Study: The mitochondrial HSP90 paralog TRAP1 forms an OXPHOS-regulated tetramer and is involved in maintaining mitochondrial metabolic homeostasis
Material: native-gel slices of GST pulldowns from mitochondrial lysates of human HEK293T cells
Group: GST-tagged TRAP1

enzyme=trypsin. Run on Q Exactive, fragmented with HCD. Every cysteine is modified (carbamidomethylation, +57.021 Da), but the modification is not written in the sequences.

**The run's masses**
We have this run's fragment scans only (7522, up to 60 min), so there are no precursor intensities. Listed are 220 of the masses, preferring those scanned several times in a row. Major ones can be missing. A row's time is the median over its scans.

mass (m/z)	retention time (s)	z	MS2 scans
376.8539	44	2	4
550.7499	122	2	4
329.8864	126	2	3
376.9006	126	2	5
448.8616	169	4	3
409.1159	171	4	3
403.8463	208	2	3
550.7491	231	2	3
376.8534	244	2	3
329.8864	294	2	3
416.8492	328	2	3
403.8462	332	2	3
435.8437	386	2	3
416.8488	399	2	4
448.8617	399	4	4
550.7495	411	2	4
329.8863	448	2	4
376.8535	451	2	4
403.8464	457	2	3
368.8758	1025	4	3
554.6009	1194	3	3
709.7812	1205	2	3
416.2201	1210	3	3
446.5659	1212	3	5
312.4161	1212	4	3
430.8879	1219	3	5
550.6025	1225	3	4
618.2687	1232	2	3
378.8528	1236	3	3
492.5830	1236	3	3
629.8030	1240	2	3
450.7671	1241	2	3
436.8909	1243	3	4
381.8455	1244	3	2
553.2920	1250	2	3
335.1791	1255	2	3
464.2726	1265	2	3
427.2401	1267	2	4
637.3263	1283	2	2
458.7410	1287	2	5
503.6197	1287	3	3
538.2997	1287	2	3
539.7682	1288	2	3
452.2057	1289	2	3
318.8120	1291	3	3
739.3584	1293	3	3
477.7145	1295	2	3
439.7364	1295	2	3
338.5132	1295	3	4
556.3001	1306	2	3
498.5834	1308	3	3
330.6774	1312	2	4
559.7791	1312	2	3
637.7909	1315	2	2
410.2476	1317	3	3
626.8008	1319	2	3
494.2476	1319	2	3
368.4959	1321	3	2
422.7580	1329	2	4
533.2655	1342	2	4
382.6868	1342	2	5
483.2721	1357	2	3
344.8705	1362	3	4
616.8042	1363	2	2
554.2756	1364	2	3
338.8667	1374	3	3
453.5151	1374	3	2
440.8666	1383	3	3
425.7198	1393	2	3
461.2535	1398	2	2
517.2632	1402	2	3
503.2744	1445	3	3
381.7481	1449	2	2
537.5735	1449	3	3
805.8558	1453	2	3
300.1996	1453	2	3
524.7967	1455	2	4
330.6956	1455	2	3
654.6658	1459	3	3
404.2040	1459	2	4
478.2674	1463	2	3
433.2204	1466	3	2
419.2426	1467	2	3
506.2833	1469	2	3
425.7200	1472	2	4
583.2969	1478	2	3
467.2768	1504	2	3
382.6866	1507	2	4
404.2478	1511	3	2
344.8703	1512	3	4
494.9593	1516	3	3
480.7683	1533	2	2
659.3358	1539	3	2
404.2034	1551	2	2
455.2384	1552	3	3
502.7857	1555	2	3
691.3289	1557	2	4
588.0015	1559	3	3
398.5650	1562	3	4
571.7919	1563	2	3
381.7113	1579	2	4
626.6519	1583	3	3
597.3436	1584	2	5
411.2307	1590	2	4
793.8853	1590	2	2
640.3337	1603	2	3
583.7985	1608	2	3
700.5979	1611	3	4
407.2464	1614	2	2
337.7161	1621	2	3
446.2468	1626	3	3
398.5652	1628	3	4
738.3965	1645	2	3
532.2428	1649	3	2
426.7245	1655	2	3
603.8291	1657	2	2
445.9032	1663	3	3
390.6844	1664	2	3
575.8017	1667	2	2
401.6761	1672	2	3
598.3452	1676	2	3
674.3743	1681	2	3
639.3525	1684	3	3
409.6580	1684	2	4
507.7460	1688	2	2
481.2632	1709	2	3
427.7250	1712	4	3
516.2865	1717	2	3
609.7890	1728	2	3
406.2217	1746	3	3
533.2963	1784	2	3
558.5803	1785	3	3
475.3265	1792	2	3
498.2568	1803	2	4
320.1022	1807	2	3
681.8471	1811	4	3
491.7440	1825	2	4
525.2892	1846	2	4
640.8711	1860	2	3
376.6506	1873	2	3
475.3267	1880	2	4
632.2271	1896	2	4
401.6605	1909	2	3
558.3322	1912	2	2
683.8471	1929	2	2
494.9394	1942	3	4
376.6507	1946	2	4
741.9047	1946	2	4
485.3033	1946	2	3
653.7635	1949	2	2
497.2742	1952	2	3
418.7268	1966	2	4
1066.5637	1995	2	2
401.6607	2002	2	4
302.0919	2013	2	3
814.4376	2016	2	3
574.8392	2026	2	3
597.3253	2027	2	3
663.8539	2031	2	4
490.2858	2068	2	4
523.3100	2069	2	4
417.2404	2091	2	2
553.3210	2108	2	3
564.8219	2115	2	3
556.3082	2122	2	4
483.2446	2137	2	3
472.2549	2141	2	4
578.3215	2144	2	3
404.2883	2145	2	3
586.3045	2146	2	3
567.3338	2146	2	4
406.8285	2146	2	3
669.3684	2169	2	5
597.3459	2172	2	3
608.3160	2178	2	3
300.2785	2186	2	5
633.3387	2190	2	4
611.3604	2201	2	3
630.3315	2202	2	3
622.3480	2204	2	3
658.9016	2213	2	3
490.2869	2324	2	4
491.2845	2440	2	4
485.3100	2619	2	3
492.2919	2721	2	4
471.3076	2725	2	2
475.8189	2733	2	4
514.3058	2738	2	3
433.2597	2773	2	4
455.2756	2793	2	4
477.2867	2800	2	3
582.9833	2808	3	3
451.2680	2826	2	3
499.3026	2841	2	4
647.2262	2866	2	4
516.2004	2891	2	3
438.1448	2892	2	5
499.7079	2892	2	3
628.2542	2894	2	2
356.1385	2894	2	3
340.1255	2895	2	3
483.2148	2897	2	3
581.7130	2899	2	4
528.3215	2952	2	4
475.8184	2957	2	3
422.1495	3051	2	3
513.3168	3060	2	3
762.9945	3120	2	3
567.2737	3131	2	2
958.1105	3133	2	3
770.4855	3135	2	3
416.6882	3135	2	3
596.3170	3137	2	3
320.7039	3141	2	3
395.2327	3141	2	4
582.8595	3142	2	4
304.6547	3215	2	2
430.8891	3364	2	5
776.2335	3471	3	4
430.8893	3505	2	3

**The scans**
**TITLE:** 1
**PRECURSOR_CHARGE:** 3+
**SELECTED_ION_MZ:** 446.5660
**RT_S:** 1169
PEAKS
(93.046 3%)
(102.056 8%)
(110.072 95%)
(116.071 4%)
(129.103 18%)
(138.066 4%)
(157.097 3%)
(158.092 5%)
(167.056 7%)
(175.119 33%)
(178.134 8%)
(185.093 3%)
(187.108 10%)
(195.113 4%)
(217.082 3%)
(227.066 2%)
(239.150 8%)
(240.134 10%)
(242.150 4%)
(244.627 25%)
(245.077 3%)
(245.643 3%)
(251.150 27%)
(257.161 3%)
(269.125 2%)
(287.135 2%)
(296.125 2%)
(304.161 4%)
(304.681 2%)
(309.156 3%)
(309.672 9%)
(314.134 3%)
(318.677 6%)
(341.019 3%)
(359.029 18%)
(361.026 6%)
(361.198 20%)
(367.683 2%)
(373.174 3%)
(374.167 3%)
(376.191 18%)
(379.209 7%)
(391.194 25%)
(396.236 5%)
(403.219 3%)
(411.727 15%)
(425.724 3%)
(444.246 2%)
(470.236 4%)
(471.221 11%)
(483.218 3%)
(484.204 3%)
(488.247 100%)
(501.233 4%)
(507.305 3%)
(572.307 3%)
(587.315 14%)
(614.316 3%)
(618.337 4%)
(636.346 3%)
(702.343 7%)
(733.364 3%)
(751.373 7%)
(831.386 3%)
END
Fragment assignments:
175.119	y1 +R
304.161	y2 +E
391.194	y3 +S
488.247	y4 +P
244.627	y4 2+
587.315	y5 +V
702.343	y6 +D
831.386	y7 +E
251.150	b2 +HI
379.209	b3 +Q
507.305	b4 +K
636.346	b5 +E
318.677	b5 2+
751.373	b6 +D
376.191	b6 2+
425.724	b7 2+ +V
158.092	y1-NH3
287.135	y2-NH3
374.167	y3-NH3
470.236	y4-H2O
471.221	y4-NH3
361.198	b3-H2O
245.643	b4-NH3 2+
618.337	b5-H2O
309.672	b5-H2O 2+
733.364	b6-H2O
157.097	int. PS-CO
185.093	int. PS
217.082	int. SE
227.066	int. ED-H2O
242.150	int. IQ
245.077	int. ED
257.161	int. QK
296.125	int. PSE-H2O
314.134	int. PSE
373.174	int. KED
501.233	int. QKED
102.056	Imm-E
110.072	Imm-H
Plausible peptides:
- HIQKEDVPSER 0.99
From: Alpha-S1-casein (CSN1S1, P02662, Bos taurus), a common contaminant

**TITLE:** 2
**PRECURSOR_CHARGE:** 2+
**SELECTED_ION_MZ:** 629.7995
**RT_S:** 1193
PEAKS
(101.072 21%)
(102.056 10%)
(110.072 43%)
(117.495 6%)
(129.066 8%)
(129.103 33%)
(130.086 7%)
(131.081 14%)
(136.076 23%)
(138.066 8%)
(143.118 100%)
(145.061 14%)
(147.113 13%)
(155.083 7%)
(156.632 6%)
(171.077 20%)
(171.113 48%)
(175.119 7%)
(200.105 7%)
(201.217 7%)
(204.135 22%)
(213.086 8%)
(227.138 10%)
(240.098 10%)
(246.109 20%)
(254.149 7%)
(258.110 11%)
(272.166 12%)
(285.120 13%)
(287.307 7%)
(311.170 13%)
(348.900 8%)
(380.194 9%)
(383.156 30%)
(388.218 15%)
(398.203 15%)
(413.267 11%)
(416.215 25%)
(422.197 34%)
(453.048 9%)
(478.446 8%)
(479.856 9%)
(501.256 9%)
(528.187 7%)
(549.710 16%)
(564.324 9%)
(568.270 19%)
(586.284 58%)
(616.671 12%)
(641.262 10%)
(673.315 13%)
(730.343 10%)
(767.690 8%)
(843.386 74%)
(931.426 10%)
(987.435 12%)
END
Fragment assignments:
147.113	y1 +K
204.135	y2 +G
730.343	y8
422.197	y9 2+ +P(ox)
987.435	y11 +GS
171.113	b2 +GL
416.215	b5 +TGS
586.284	b7 +P(ox)G
673.315	b8 +S
843.386	b10 +P(ox)G
129.103	y1-H2O
130.086	y1-NH3
254.149	b3-H2O
311.170	b4-H2O
398.203	b5-H2O
568.270	b7-H2O
143.118	a2
388.218	a5
145.061	int. GS
155.083	int. GP
171.077	int. P(ox)G
213.086	int. PD
240.098	int. GSP(ox)-H2O
246.109	int. TGS
258.110	int. GSP(ox)
383.156	int. P(ox)GPD
Plausible peptides:
- GLTGSP(ox)GSP(ox)GPDGK 0.65
- GLTGSP(ox)GSPGP(ox)DGK 0.10
The doubt is over which residue is modified.
From: Collagen alpha-1(I) chain (COL1A1, P02452), if the peptide is right

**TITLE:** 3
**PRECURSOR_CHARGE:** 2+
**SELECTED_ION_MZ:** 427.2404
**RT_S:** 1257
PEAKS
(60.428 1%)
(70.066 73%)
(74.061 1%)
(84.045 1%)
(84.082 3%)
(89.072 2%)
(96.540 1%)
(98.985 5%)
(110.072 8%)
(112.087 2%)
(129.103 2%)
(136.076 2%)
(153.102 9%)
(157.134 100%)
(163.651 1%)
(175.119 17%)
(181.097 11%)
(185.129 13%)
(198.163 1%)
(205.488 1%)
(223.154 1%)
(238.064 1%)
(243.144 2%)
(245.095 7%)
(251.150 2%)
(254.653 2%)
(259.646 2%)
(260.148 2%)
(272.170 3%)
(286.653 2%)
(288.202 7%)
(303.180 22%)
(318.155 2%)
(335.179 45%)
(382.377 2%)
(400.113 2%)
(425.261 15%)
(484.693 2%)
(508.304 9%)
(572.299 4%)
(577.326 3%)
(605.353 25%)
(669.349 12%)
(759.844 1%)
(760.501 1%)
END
Fragment assignments:
175.119	y1 +R
288.202	y2 +I
425.261	y3 +H
572.299	y4 +M(ox)
286.653	y4 2+
669.349	y5 +P
335.179	y5 2+
185.129	b2 +AL
254.653	y4-CH4SO 2+
605.353	y5-CH4SO
303.180	y5-CH4SO 2+
157.134	a2
223.154	int. HI-CO
245.095	int. PM(ox)
251.150	int. HI
70.066	Imm-P
110.072	Imm-H
112.087	Imm-R-NH3
Plausible peptides:
- ALPM(ox)HIR 0.98
From: Beta-lactoglobulin (LGB, P02754, Bos taurus), a common contaminant

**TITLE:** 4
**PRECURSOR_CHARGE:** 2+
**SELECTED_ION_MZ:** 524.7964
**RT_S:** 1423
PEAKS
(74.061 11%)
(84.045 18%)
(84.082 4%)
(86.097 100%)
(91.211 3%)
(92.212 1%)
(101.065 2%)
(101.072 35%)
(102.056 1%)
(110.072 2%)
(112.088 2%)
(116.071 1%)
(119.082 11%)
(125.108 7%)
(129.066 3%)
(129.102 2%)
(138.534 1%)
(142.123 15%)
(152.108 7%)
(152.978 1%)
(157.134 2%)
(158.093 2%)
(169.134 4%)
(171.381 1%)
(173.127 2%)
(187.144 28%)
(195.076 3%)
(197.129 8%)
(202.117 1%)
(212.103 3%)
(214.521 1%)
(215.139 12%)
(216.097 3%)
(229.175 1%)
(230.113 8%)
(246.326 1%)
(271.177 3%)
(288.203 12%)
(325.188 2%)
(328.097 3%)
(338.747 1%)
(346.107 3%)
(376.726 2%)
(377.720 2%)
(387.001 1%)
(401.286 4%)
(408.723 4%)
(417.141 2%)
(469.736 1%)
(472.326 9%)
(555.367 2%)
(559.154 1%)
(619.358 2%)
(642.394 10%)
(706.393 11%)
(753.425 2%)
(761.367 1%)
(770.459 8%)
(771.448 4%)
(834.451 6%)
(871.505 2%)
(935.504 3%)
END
Fragment assignments:
288.203	y2 +IR
401.286	y3 +I
472.326	y4 +A
619.358	y5 +M(ox)
706.393	y6 +S
834.451	y7 +Q
935.504	y8 +T
215.139	b2 +LT
158.093	y1-NH3
271.177	y2-NH3
642.394	y6-CH4SO
408.723	y7-H2O 2+
871.505	y8-CH4SO
197.129	b2-H2O
325.188	b3-H2O
187.144	a2
202.117	int. TQ-CO
212.103	int. TQ-H2O
216.097	int. QS
230.113	int. TQ
74.061	Imm-T
84.045	Imm-Q-NH3
86.097	Imm-L/I
101.072	Imm-Q
112.088	Imm-R-NH3
Plausible peptides:
- LTQSM(ox)AIIR 0.99
From: Glutathione S-transferase class-mu 26 kDa isozyme (P08515, Schistosoma japonicum)

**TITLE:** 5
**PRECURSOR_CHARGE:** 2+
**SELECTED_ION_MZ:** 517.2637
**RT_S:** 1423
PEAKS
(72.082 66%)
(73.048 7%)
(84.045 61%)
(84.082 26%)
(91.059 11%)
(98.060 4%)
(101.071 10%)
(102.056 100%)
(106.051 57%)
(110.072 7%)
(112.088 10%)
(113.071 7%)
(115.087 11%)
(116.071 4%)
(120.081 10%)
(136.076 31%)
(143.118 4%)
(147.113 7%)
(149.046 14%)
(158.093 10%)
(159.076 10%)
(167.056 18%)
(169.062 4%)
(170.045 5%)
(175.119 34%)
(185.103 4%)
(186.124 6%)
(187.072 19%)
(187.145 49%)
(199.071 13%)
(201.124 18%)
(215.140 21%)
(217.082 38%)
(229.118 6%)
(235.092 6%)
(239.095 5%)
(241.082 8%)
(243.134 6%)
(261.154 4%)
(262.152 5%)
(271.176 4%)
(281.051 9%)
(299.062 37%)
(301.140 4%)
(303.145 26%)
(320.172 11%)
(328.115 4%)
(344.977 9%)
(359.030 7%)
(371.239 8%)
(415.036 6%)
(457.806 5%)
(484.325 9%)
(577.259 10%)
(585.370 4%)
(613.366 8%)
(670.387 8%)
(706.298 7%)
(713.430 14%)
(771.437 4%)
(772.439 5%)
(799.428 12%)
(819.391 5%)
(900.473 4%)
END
Fragment assignments:
175.119	y1 +R
262.152	y2 +S
577.259	y5 +GEE
706.298	y6 +E
819.391	y7 +L
215.140	b2 +TL
158.093	y1-NH3
187.145	a2
84.045	Imm-E-H2O
102.056	Imm-E
112.088	Imm-R-NH3
Plausible peptides:
- TLLEGEESR 0.90
From: Keratin, type II cytoskeletal 1 (KRT1, P04264) (or a close relative), a common contaminant

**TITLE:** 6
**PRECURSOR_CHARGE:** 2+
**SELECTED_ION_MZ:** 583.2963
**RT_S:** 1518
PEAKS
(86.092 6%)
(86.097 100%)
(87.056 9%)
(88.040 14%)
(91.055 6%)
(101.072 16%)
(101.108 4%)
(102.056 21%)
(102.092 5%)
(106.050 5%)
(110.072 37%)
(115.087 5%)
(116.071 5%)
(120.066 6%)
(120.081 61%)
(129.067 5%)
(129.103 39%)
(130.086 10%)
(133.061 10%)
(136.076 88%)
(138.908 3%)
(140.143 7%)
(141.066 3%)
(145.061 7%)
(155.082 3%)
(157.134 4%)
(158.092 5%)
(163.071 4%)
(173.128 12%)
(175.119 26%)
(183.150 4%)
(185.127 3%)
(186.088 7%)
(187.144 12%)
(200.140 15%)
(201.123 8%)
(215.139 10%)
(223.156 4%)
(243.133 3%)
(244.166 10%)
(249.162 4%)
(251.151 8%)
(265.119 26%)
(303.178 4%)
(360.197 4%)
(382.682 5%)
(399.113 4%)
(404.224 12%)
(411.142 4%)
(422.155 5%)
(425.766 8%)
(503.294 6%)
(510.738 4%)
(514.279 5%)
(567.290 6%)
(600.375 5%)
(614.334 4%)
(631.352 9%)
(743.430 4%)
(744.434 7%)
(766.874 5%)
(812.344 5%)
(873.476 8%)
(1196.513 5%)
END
Fragment assignments:
175.119	y1 +R
303.178	y3 +AG
404.224	y4 +T
503.294	y5 +V
631.352	y6 +Q
744.434	y7 +L
873.476	y8 +E
422.155	b3 +YEE
158.092	y1-NH3
614.334	y6-NH3
265.119	a2
86.097	Imm-L/I
101.072	Imm-Q
102.056	Imm-E
136.076	Imm-Y
Plausible peptides:
- YEELQVTAGR 0.99
From: Keratin, type II cytoskeletal 6A (KRT6A, P02538) (or a close relative), a common contaminant

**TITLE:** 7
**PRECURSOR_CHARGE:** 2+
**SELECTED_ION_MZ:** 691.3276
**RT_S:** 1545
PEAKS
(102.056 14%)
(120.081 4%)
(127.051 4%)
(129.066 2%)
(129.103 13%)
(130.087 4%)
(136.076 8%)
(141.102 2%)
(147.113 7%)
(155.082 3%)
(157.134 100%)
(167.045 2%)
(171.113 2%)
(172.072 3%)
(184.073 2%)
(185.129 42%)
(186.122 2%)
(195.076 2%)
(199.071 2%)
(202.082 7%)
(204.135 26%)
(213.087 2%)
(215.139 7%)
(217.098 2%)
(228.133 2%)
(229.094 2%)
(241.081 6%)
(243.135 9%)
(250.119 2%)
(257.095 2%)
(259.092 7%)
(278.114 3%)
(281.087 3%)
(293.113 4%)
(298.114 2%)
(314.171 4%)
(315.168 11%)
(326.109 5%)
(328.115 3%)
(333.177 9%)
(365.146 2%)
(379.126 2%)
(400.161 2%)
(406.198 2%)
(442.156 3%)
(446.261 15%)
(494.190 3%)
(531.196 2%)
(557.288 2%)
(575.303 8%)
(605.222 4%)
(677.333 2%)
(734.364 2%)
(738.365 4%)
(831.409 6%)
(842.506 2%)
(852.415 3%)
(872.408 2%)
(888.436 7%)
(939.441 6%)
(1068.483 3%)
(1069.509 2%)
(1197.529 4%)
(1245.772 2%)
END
Fragment assignments:
147.113	y1 +K
204.135	y2 +G
333.177	y3 +E
446.261	y4 +L
575.303	y5 +E
738.365	y6 +Y
852.415	y7 +N
939.441	y8 +S
1068.483	y9 +E
1197.529	y10 +E
185.129	b2 +AL
314.171	b3 +E
129.103	y1-H2O
130.087	y1-NH3
186.122	y2-H2O
315.168	y3-H2O
557.288	y5-H2O
157.134	a2
184.073	int. SN-H2O
202.082	int. SN
215.139	int. LE-CO
241.081	int. EE-H2O
243.135	int. LE
250.119	int. NY-CO
259.092	int. EE
278.114	int. NY
293.113	int. YE
365.146	int. SNY
406.198	int. YEL
494.190	int. ESNY
102.056	Imm-E
136.076	Imm-Y
Plausible peptides:
- ALEESNYELEGK 0.99
From: Keratin, type I cytoskeletal 10 (KRT10, P13645) (or a close relative), a common contaminant

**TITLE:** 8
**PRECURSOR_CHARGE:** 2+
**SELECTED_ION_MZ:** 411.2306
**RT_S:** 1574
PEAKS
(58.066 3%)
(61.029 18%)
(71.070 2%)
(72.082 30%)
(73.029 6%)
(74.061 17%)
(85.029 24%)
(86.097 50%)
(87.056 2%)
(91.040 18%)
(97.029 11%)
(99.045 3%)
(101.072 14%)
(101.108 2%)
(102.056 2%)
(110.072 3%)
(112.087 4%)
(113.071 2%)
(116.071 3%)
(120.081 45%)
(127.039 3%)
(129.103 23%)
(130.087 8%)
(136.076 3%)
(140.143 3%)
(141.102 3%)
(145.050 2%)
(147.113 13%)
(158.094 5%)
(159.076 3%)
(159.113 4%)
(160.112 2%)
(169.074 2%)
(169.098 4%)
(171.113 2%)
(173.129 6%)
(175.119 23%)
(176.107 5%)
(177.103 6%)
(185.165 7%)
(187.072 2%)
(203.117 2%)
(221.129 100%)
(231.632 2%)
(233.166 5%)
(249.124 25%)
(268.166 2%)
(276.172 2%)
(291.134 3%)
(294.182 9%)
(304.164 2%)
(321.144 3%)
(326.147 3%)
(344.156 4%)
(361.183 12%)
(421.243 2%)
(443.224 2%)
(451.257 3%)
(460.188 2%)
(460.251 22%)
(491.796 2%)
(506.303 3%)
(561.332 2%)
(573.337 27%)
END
Fragment assignments:
175.119	y1 +R
304.164	y2 +E
361.183	y3 +G
460.251	y4 +V
573.337	y5 +L
249.124	b2 +TF
158.094	y1-NH3
344.156	y3-NH3
443.224	y4-NH3
74.061	a1
221.129	a2
159.076	int. GE-CO
187.072	int. GE
72.082	Imm-V
86.097	Imm-L/I
102.056	Imm-E
112.087	Imm-R-NH3
120.081	Imm-F
Plausible peptides:
- TFLVGER 0.95
From: Elongation factor 1-gamma (EEF1G, P26641)

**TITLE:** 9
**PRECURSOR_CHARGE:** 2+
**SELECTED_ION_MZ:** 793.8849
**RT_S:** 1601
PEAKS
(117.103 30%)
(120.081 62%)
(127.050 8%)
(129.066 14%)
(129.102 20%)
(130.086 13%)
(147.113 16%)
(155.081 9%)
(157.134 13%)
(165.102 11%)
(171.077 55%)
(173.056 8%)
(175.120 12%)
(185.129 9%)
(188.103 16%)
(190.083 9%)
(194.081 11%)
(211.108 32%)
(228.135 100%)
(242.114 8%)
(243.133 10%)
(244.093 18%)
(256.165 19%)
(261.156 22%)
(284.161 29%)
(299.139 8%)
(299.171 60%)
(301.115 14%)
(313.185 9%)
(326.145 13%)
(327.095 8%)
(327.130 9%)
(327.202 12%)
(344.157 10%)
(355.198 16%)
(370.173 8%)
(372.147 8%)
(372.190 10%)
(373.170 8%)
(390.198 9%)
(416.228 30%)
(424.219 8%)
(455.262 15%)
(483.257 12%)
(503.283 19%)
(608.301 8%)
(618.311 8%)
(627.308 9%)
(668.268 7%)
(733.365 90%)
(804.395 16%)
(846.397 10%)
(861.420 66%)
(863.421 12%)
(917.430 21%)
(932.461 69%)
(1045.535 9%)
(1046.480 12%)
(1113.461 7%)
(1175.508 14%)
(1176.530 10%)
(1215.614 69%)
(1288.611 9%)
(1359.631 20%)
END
Fragment assignments:
147.113	y1 +K
261.156	y2 +N
390.198	y3 +E
503.283	y4 +L
618.311	y5 +D
846.397	y7 +NN
917.430	y8 +A
1046.480	y9 +E
1175.508	y10 +E
1288.611	y11 +L
1359.631	y12 +A
228.135	b2 +VQ
299.171	b3 +A
129.102	y1-H2O
130.086	y1-NH3
372.190	y3-H2O
373.170	y3-NH3
211.108	b2-NH3
313.185	int. QAL
Plausible peptides:
- VQALEEANNDLENK 0.99
From: Keratin, type I cytoskeletal 9 (KRT9, P35527) (or a close relative), a common contaminant

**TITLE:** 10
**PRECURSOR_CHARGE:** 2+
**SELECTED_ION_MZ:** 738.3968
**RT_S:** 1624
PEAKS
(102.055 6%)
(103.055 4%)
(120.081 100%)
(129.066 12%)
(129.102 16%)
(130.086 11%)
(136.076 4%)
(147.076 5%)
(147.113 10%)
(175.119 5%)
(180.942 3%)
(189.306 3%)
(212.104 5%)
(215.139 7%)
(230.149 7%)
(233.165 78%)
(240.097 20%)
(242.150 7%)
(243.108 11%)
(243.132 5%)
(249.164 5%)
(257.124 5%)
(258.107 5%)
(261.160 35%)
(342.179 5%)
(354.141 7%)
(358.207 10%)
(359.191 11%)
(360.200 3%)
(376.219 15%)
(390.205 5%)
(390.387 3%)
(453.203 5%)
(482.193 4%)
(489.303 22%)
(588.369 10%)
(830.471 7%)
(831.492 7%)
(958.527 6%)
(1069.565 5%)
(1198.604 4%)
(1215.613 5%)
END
Fragment assignments:
147.113	y1 +K
376.219	y3 +QT
489.303	y4 +L
588.369	y5 +V
830.471	y7 +NQ
958.527	y8 +Q
261.160	b2 +FL
390.205	b3 +E
129.102	y1-H2O
130.086	y1-NH3
230.149	y2-H2O
358.207	y3-H2O
359.191	y3-NH3
1069.565	y9-NH3
1198.604	y10-NH3
233.165	a2
215.139	int. LE-CO
240.097	int. EQ-H2O
242.150	int. LQ
243.108	int. QN
243.132	int. LE
257.124	int. QQ
258.107	int. EQ
342.179	int. NQV
102.055	Imm-E
120.081	Imm-F
Plausible peptides:
- FLEQQNQVLQTK 0.99
From: Keratin, type II cytoskeletal 2 epidermal (KRT2, P35908) (or a close relative), a common contaminant

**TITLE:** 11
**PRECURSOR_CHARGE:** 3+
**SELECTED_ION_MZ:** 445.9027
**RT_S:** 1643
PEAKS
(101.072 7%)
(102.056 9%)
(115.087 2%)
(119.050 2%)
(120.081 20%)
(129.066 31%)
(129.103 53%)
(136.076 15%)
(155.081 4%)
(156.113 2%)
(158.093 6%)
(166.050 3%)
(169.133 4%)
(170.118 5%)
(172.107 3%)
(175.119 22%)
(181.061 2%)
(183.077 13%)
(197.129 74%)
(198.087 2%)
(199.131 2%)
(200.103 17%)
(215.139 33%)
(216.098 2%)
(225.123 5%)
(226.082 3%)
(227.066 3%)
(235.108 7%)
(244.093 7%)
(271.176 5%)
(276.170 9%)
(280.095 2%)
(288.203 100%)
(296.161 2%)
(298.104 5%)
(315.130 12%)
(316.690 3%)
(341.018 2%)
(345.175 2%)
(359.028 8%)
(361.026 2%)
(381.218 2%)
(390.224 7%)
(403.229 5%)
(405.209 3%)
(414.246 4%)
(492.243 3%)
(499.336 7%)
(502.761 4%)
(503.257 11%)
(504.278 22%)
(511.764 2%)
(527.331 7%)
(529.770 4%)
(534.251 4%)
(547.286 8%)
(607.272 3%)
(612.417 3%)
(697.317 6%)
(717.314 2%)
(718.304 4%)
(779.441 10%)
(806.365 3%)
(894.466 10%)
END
Fragment assignments:
175.119	y1 +R
288.203	y2 +L
403.229	y3 +D
504.278	y4 +T
316.690	y5 2+ +K
779.441	y6 +F
390.224	y6 2+
894.466	y7 +D
511.764	y8 2+ +Q
547.286	y9 2+ +A
158.093	y1-NH3
271.176	y2-NH3
381.218	y6-H2O 2+
502.761	y8-H2O 2+
503.257	y8-NH3 2+
225.123	b2-H2O
296.161	b3-H2O
102.056	a1
215.139	a2
172.107	int. AQ-CO
200.103	int. AQ
216.098	int. QD-CO
244.093	int. QD
276.170	int. FK
315.130	int. AQD
345.175	int. KTD
492.243	int. DFKT
101.072	Imm-Q
120.081	Imm-F
Plausible peptides:
- EIAQDFKTDLR 0.99
From: Histone H3.3 (H3-3A, P84243) (or a close relative)

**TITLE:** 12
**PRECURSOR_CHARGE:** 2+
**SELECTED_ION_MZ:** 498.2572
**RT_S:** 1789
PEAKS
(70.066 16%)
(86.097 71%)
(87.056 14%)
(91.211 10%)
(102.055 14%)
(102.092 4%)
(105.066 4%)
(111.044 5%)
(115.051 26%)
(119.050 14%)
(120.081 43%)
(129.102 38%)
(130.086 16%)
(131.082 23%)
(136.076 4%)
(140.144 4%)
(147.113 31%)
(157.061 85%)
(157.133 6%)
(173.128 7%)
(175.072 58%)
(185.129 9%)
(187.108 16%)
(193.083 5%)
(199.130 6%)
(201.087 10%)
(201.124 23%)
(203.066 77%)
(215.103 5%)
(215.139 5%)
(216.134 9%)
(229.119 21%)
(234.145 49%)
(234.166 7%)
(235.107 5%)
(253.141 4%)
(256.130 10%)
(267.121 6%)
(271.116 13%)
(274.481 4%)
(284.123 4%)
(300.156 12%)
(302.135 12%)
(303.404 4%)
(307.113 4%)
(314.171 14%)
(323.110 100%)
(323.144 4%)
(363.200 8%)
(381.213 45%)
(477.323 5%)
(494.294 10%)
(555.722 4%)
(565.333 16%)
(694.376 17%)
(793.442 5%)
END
Fragment assignments:
147.113	y1 +K
234.145	y2 +S
381.213	y3 +F
494.294	y4 +I
565.333	y5 +A
694.376	y6 +E
793.442	y7 +V
203.066	b2 +SD
302.135	b3 +V
129.102	y1-H2O
130.086	y1-NH3
216.134	y2-H2O
363.200	y3-H2O
284.123	b3-H2O
175.072	a2
157.133	int. AI-CO
185.129	int. AI
187.108	int. DV-CO
201.087	int. EA
201.124	int. VE-CO
215.103	int. DV
229.119	int. VE
235.107	int. FS
300.156	int. VEA
314.171	int. EAI
86.097	Imm-L/I
102.055	Imm-E
120.081	Imm-F
Plausible peptides:
- SDVEAIFSK 0.99
From: Heterogeneous nuclear ribonucleoproteins C1/C2 (HNRNPC, P07910) (or a close relative)

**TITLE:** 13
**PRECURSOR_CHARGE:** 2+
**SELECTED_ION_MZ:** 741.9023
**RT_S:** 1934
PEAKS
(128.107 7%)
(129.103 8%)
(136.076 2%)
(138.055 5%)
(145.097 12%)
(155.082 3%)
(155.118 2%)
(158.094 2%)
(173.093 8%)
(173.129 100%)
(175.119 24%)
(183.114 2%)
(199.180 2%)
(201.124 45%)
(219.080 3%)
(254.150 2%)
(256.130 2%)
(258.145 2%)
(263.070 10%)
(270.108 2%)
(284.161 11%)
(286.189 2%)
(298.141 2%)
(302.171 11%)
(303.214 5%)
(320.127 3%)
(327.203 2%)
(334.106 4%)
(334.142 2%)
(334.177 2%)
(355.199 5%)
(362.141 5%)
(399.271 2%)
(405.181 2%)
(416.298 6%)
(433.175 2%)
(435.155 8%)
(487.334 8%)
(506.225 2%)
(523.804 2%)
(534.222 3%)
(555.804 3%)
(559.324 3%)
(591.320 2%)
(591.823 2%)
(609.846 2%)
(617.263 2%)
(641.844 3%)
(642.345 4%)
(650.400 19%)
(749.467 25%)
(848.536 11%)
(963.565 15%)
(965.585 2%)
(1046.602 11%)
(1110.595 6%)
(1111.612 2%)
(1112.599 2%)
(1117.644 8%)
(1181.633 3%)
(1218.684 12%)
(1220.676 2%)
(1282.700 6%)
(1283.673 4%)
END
Fragment assignments:
175.119	y1 +R
303.214	y2 +K
416.298	y3 +L
487.334	y4 +A
650.400	y5 +Y
749.467	y6 +V
848.536	y7 +V
963.565	y8 +D
1110.595	y9 +M(ox)
555.804	y9 2+
1181.633	y10 +A
591.320	y10 2+
641.844	y11 2+ +T
201.124	b2 +TV
302.171	b3 +T
158.094	y1-NH3
286.189	y2-NH3
399.271	y3-NH3
1046.602	y9-CH4SO
523.804	y9-CH4SO 2+
1117.644	y10-CH4SO
559.324	y10-CH4SO 2+
1218.684	y11-CH4SO
609.846	y11-CH4SO 2+
183.114	b2-H2O
284.161	b3-H2O
355.199	b4-H2O
617.263	b6-H2O
173.129	a2
145.097	int. TA-CO
155.082	int. TA-H2O
173.093	int. TA
219.080	int. AM(ox)
263.070	int. M(ox)D
320.127	int. TAM(ox)
334.106	int. AM(ox)D
334.177	int. VYA
362.141	int. M(ox)DV
433.175	int. AM(ox)DV
435.155	int. TAM(ox)D
136.076	Imm-Y
591.823	y10 2+ isotope
642.345	y11 2+ isotope
Plausible peptides:
- TVTAM(ox)DVVYALKR 0.99
From: Histone H4 (H4C1, P62805)

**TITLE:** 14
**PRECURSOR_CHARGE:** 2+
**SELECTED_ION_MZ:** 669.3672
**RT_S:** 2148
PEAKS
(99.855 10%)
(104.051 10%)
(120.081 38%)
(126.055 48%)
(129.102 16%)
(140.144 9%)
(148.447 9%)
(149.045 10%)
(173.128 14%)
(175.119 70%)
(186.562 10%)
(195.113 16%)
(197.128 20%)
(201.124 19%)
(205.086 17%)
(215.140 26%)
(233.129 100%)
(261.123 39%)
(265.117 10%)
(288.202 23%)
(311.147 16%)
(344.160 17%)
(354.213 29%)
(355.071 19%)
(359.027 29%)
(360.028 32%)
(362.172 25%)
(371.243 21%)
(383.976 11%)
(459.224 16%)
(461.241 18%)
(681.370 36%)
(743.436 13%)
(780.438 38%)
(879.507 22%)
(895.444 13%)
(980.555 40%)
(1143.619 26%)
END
Fragment assignments:
175.119	y1 +R
371.243	y3 +PV
681.370	y5 +YF
780.438	y6 +V
879.507	y7 +V
980.555	y8 +T
1143.619	y9 +Y
195.113	b2 +PP
459.224	b4 +YT
354.213	y3-NH3
344.160	int. PYT-H2O
362.172	int. PYT
461.241	int. PYTV
120.081	Imm-F
Plausible peptides:
- PPYTVVYFPVR 0.99
From: Glutathione S-transferase P (GSTP1, P09211)

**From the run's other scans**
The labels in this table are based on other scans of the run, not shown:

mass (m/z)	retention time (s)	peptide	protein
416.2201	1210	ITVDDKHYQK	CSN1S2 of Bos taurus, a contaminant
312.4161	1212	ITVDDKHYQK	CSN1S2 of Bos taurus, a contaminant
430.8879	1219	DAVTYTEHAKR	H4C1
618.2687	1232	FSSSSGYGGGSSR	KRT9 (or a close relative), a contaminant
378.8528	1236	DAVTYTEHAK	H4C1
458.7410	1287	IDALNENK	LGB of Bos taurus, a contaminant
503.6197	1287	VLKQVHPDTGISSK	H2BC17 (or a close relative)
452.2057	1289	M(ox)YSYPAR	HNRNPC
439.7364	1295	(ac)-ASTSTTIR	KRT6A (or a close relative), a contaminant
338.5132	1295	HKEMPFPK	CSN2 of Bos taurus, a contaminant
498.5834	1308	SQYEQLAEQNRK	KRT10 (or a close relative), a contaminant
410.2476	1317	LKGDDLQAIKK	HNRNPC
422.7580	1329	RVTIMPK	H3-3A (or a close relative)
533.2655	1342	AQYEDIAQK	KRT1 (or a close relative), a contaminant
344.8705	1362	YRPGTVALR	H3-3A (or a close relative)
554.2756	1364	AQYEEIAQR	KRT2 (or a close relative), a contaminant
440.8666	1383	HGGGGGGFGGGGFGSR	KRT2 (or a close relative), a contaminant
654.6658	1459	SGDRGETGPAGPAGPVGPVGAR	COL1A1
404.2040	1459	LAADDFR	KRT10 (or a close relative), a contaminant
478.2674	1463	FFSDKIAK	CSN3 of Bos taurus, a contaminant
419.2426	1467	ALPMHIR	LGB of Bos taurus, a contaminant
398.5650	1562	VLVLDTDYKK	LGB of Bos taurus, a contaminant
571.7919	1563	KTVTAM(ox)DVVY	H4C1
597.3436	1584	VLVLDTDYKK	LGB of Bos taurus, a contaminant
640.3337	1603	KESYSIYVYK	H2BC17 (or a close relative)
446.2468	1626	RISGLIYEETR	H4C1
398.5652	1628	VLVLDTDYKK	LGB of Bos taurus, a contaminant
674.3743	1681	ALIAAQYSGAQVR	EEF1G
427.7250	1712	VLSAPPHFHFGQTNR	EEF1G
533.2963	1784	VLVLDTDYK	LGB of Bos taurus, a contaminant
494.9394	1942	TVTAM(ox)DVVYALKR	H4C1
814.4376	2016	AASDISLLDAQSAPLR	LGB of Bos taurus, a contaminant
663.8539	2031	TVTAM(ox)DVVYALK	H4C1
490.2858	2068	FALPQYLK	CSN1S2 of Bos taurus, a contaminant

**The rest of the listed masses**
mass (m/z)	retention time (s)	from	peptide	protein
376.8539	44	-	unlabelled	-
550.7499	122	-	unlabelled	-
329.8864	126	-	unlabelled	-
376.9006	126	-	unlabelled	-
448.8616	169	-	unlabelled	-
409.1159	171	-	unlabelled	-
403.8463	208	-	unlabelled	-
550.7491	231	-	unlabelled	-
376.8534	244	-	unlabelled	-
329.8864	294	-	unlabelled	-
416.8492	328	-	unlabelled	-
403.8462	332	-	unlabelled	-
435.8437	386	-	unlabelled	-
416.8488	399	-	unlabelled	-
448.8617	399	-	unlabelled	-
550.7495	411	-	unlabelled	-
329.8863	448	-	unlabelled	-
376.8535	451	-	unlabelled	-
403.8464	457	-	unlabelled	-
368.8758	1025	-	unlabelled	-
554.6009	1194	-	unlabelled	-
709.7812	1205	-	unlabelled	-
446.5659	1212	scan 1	HIQKEDVPSER	CSN1S1 of Bos taurus, a contaminant
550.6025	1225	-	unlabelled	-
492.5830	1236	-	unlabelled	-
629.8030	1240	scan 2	GLTGSP(ox)GSP(ox)GPDGK (uncertain)	COL1A1, if the peptide is right
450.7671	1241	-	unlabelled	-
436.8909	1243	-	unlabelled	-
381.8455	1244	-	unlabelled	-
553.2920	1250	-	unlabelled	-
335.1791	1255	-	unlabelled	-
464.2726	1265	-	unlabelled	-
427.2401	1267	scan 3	ALPM(ox)HIR	LGB of Bos taurus, a contaminant
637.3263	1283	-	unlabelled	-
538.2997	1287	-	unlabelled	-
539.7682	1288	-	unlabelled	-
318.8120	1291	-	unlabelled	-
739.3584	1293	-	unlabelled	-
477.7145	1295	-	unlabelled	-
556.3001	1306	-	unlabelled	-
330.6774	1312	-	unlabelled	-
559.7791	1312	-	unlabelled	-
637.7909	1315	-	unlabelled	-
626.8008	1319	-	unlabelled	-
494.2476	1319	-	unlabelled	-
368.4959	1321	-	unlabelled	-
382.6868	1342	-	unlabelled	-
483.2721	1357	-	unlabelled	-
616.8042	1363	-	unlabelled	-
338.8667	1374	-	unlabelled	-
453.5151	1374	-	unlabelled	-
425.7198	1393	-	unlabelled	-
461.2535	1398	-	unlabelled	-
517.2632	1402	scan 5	TLLEGEESR	KRT1 (or a close relative), a contaminant
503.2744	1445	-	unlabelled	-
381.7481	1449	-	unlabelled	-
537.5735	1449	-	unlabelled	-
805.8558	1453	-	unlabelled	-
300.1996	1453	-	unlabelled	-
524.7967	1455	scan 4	LTQSM(ox)AIIR	Glutathione S-transferase class-mu 26 kDa isozyme (P08515)
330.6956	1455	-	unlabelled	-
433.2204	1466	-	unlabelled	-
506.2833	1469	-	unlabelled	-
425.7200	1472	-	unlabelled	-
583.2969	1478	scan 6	YEELQVTAGR	KRT6A (or a close relative), a contaminant
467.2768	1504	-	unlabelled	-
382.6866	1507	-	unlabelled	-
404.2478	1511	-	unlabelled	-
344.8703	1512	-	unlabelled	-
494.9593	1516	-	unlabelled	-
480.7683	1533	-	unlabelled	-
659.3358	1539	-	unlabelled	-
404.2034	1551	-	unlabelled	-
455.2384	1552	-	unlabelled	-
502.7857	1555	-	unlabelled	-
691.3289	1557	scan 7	ALEESNYELEGK	KRT10 (or a close relative), a contaminant
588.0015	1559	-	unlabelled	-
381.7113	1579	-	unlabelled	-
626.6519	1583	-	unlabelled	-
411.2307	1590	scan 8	TFLVGER	EEF1G
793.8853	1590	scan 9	VQALEEANNDLENK	KRT9 (or a close relative), a contaminant
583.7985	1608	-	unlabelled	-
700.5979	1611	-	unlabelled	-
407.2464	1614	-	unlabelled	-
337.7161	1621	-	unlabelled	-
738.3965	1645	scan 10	FLEQQNQVLQTK	KRT2 (or a close relative), a contaminant
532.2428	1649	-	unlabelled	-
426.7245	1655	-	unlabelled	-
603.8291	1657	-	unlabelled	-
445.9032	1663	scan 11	EIAQDFKTDLR	H3-3A (or a close relative)
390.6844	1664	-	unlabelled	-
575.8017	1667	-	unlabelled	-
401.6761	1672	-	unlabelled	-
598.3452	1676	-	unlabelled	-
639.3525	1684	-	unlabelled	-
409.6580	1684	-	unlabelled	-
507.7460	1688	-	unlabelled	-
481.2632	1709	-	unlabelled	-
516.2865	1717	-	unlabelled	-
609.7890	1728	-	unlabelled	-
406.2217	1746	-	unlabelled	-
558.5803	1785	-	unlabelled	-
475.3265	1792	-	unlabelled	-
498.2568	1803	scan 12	SDVEAIFSK	HNRNPC (or a close relative)
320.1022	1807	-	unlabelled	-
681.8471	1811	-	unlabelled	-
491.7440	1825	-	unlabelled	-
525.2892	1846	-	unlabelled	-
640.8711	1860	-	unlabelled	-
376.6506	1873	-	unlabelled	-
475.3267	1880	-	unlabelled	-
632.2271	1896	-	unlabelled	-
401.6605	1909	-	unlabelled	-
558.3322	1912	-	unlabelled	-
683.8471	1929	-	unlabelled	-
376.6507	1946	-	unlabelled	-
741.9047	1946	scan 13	TVTAM(ox)DVVYALKR	H4C1
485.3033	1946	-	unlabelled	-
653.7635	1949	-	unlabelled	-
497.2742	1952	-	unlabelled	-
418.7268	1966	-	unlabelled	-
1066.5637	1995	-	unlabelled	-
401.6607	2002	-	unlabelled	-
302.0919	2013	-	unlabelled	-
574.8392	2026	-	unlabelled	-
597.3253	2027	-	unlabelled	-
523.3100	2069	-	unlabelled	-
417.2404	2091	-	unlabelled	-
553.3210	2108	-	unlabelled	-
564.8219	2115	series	likely an ethoxylated polymer, in a series 44.026 Da apart in neutral mass	-
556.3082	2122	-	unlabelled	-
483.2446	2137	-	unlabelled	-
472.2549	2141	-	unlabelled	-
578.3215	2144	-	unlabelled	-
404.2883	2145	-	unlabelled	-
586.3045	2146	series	likely an ethoxylated polymer, in a series 44.026 Da apart in neutral mass	-
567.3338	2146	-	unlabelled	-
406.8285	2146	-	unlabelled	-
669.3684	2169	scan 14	PPYTVVYFPVR	GSTP1
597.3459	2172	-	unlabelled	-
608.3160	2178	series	likely an ethoxylated polymer, in a series 44.026 Da apart in neutral mass	-
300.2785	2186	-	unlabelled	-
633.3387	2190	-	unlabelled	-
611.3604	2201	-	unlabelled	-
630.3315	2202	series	likely an ethoxylated polymer, in a series 44.026 Da apart in neutral mass	-
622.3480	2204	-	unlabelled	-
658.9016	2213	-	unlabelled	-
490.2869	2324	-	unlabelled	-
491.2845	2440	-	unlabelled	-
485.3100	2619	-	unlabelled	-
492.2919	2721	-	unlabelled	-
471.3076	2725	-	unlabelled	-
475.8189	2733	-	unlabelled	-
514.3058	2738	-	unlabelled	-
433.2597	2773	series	likely an ethoxylated polymer, in a series 44.026 Da apart in neutral mass	-
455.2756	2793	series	likely an ethoxylated polymer, in a series 44.026 Da apart in neutral mass	-
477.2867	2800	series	likely an ethoxylated polymer, in a series 44.026 Da apart in neutral mass	-
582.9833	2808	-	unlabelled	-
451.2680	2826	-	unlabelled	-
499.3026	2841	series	likely an ethoxylated polymer, in a series 44.026 Da apart in neutral mass	-
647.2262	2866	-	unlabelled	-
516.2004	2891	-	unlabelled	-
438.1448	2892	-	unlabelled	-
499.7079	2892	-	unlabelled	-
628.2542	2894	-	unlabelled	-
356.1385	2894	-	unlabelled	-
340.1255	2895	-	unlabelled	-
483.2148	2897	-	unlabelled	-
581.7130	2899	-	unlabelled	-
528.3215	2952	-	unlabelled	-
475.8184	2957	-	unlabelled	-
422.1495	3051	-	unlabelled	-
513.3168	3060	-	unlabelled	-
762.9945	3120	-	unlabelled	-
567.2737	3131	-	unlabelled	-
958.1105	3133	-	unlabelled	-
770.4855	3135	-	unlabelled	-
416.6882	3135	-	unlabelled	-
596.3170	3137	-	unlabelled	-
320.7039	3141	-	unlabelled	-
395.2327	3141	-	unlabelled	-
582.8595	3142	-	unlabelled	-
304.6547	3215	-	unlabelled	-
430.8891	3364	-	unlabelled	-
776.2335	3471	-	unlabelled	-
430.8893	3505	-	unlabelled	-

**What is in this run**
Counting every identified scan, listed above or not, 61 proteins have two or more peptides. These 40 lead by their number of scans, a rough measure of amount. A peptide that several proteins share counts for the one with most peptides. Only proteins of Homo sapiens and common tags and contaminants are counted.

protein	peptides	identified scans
Histone H4 (H4C1, P62805)	16	80
Beta-lactoglobulin (LGB, P02754, Bos taurus), a common contaminant	16	52
Histone H3.3 (H3-3A, P84243) (or a close relative)	9	43
Keratin, type I cytoskeletal 10 (KRT10, P13645), a common contaminant	26	38
Trypsin (P00761, Sus scrofa), a common contaminant	2	37
Keratin, type II cytoskeletal 2 epidermal (KRT2, P35908), a common contaminant	21	33
Keratin, type II cytoskeletal 1 (KRT1, P04264), a common contaminant	17	31
Histone H2A type 1-C (H2AC6, Q93077) (or a close relative)	4	28
Elongation factor 1-gamma (EEF1G, P26641)	14	26
Heterogeneous nuclear ribonucleoproteins C1/C2 (HNRNPC, P07910)	14	25
Histone H2B type 1-O (H2BC17, P23527) (or a close relative)	9	23
Keratin, type I cytoskeletal 9 (KRT9, P35527), a common contaminant	16	22
Heat shock protein 75 kDa, mitochondrial (TRAP1, Q12931)	17	20
Histone H1.2 (H1-2, P16403)	13	20
Beta-casein (CSN2, P02666, Bos taurus), a common contaminant	4	20
Alpha-S2-casein (CSN1S2, P02663, Bos taurus), a common contaminant	9	15
Alpha-S1-casein (CSN1S1, P02662, Bos taurus), a common contaminant	6	15
Heterogeneous nuclear ribonucleoprotein A1 (HNRNPA1, P09651)	9	12
Glutathione S-transferase class-mu 26 kDa isozyme (P08515, Schistosoma japonicum)	6	9
Large ribosomal subunit protein eL22 (RPL22, P35268)	5	7
Histone H2B type 1-H (H2BC9, Q93079) (or a close relative)	2	7
Heterogeneous nuclear ribonucleoprotein A3 (HNRNPA3, P51991)	6	6
Keratin, type II cytoskeletal 6A (KRT6A, P02538) (or a close relative), a common contaminant	5	5
Heterogeneous nuclear ribonucleoproteins A2/B1 (HNRNPA2B1, P22626)	5	5
Y-box-binding protein 1 (YBX1, P67809)	5	5
Actin, cytoplasmic 2 (ACTG1, P63261) (or a close relative)	4	5
Collagen alpha-1(I) chain (COL1A1, P02452)	4	5
Glutathione S-transferase P (GSTP1, P09211)	4	5
High mobility group protein HMG-I/HMG-Y (HMGA1, P17096)	3	5
Ubiquitin-ribosomal protein eL40 fusion protein (UBA52, P62987) (or a close relative)	3	5
Hornerin (HRNR, Q86YZ3), a common contaminant	3	5
Keratin, type II cytoskeletal 5 (KRT5, P13647), a common contaminant	4	4
Large ribosomal subunit protein uL23 (RPL23A, P62750)	4	4
Small ribosomal subunit protein eS1 (RPS3A, P61247)	4	4
Carbonyl reductase [NADPH] 1 (CBR1, P16152)	3	4
Single-stranded DNA-binding protein, mitochondrial (SSBP1, Q04837)	3	4
High mobility group protein HMGI-C (HMGA2, P52926)	2	4
Kappa-casein (CSN3, P02668, Bos taurus), a common contaminant	2	4
28S rRNA (cytosine(4447)-C(5))-methyltransferase (NOP2, P46087)	3	3
Large ribosomal subunit protein uL18 (RPL5, P46777)	3	3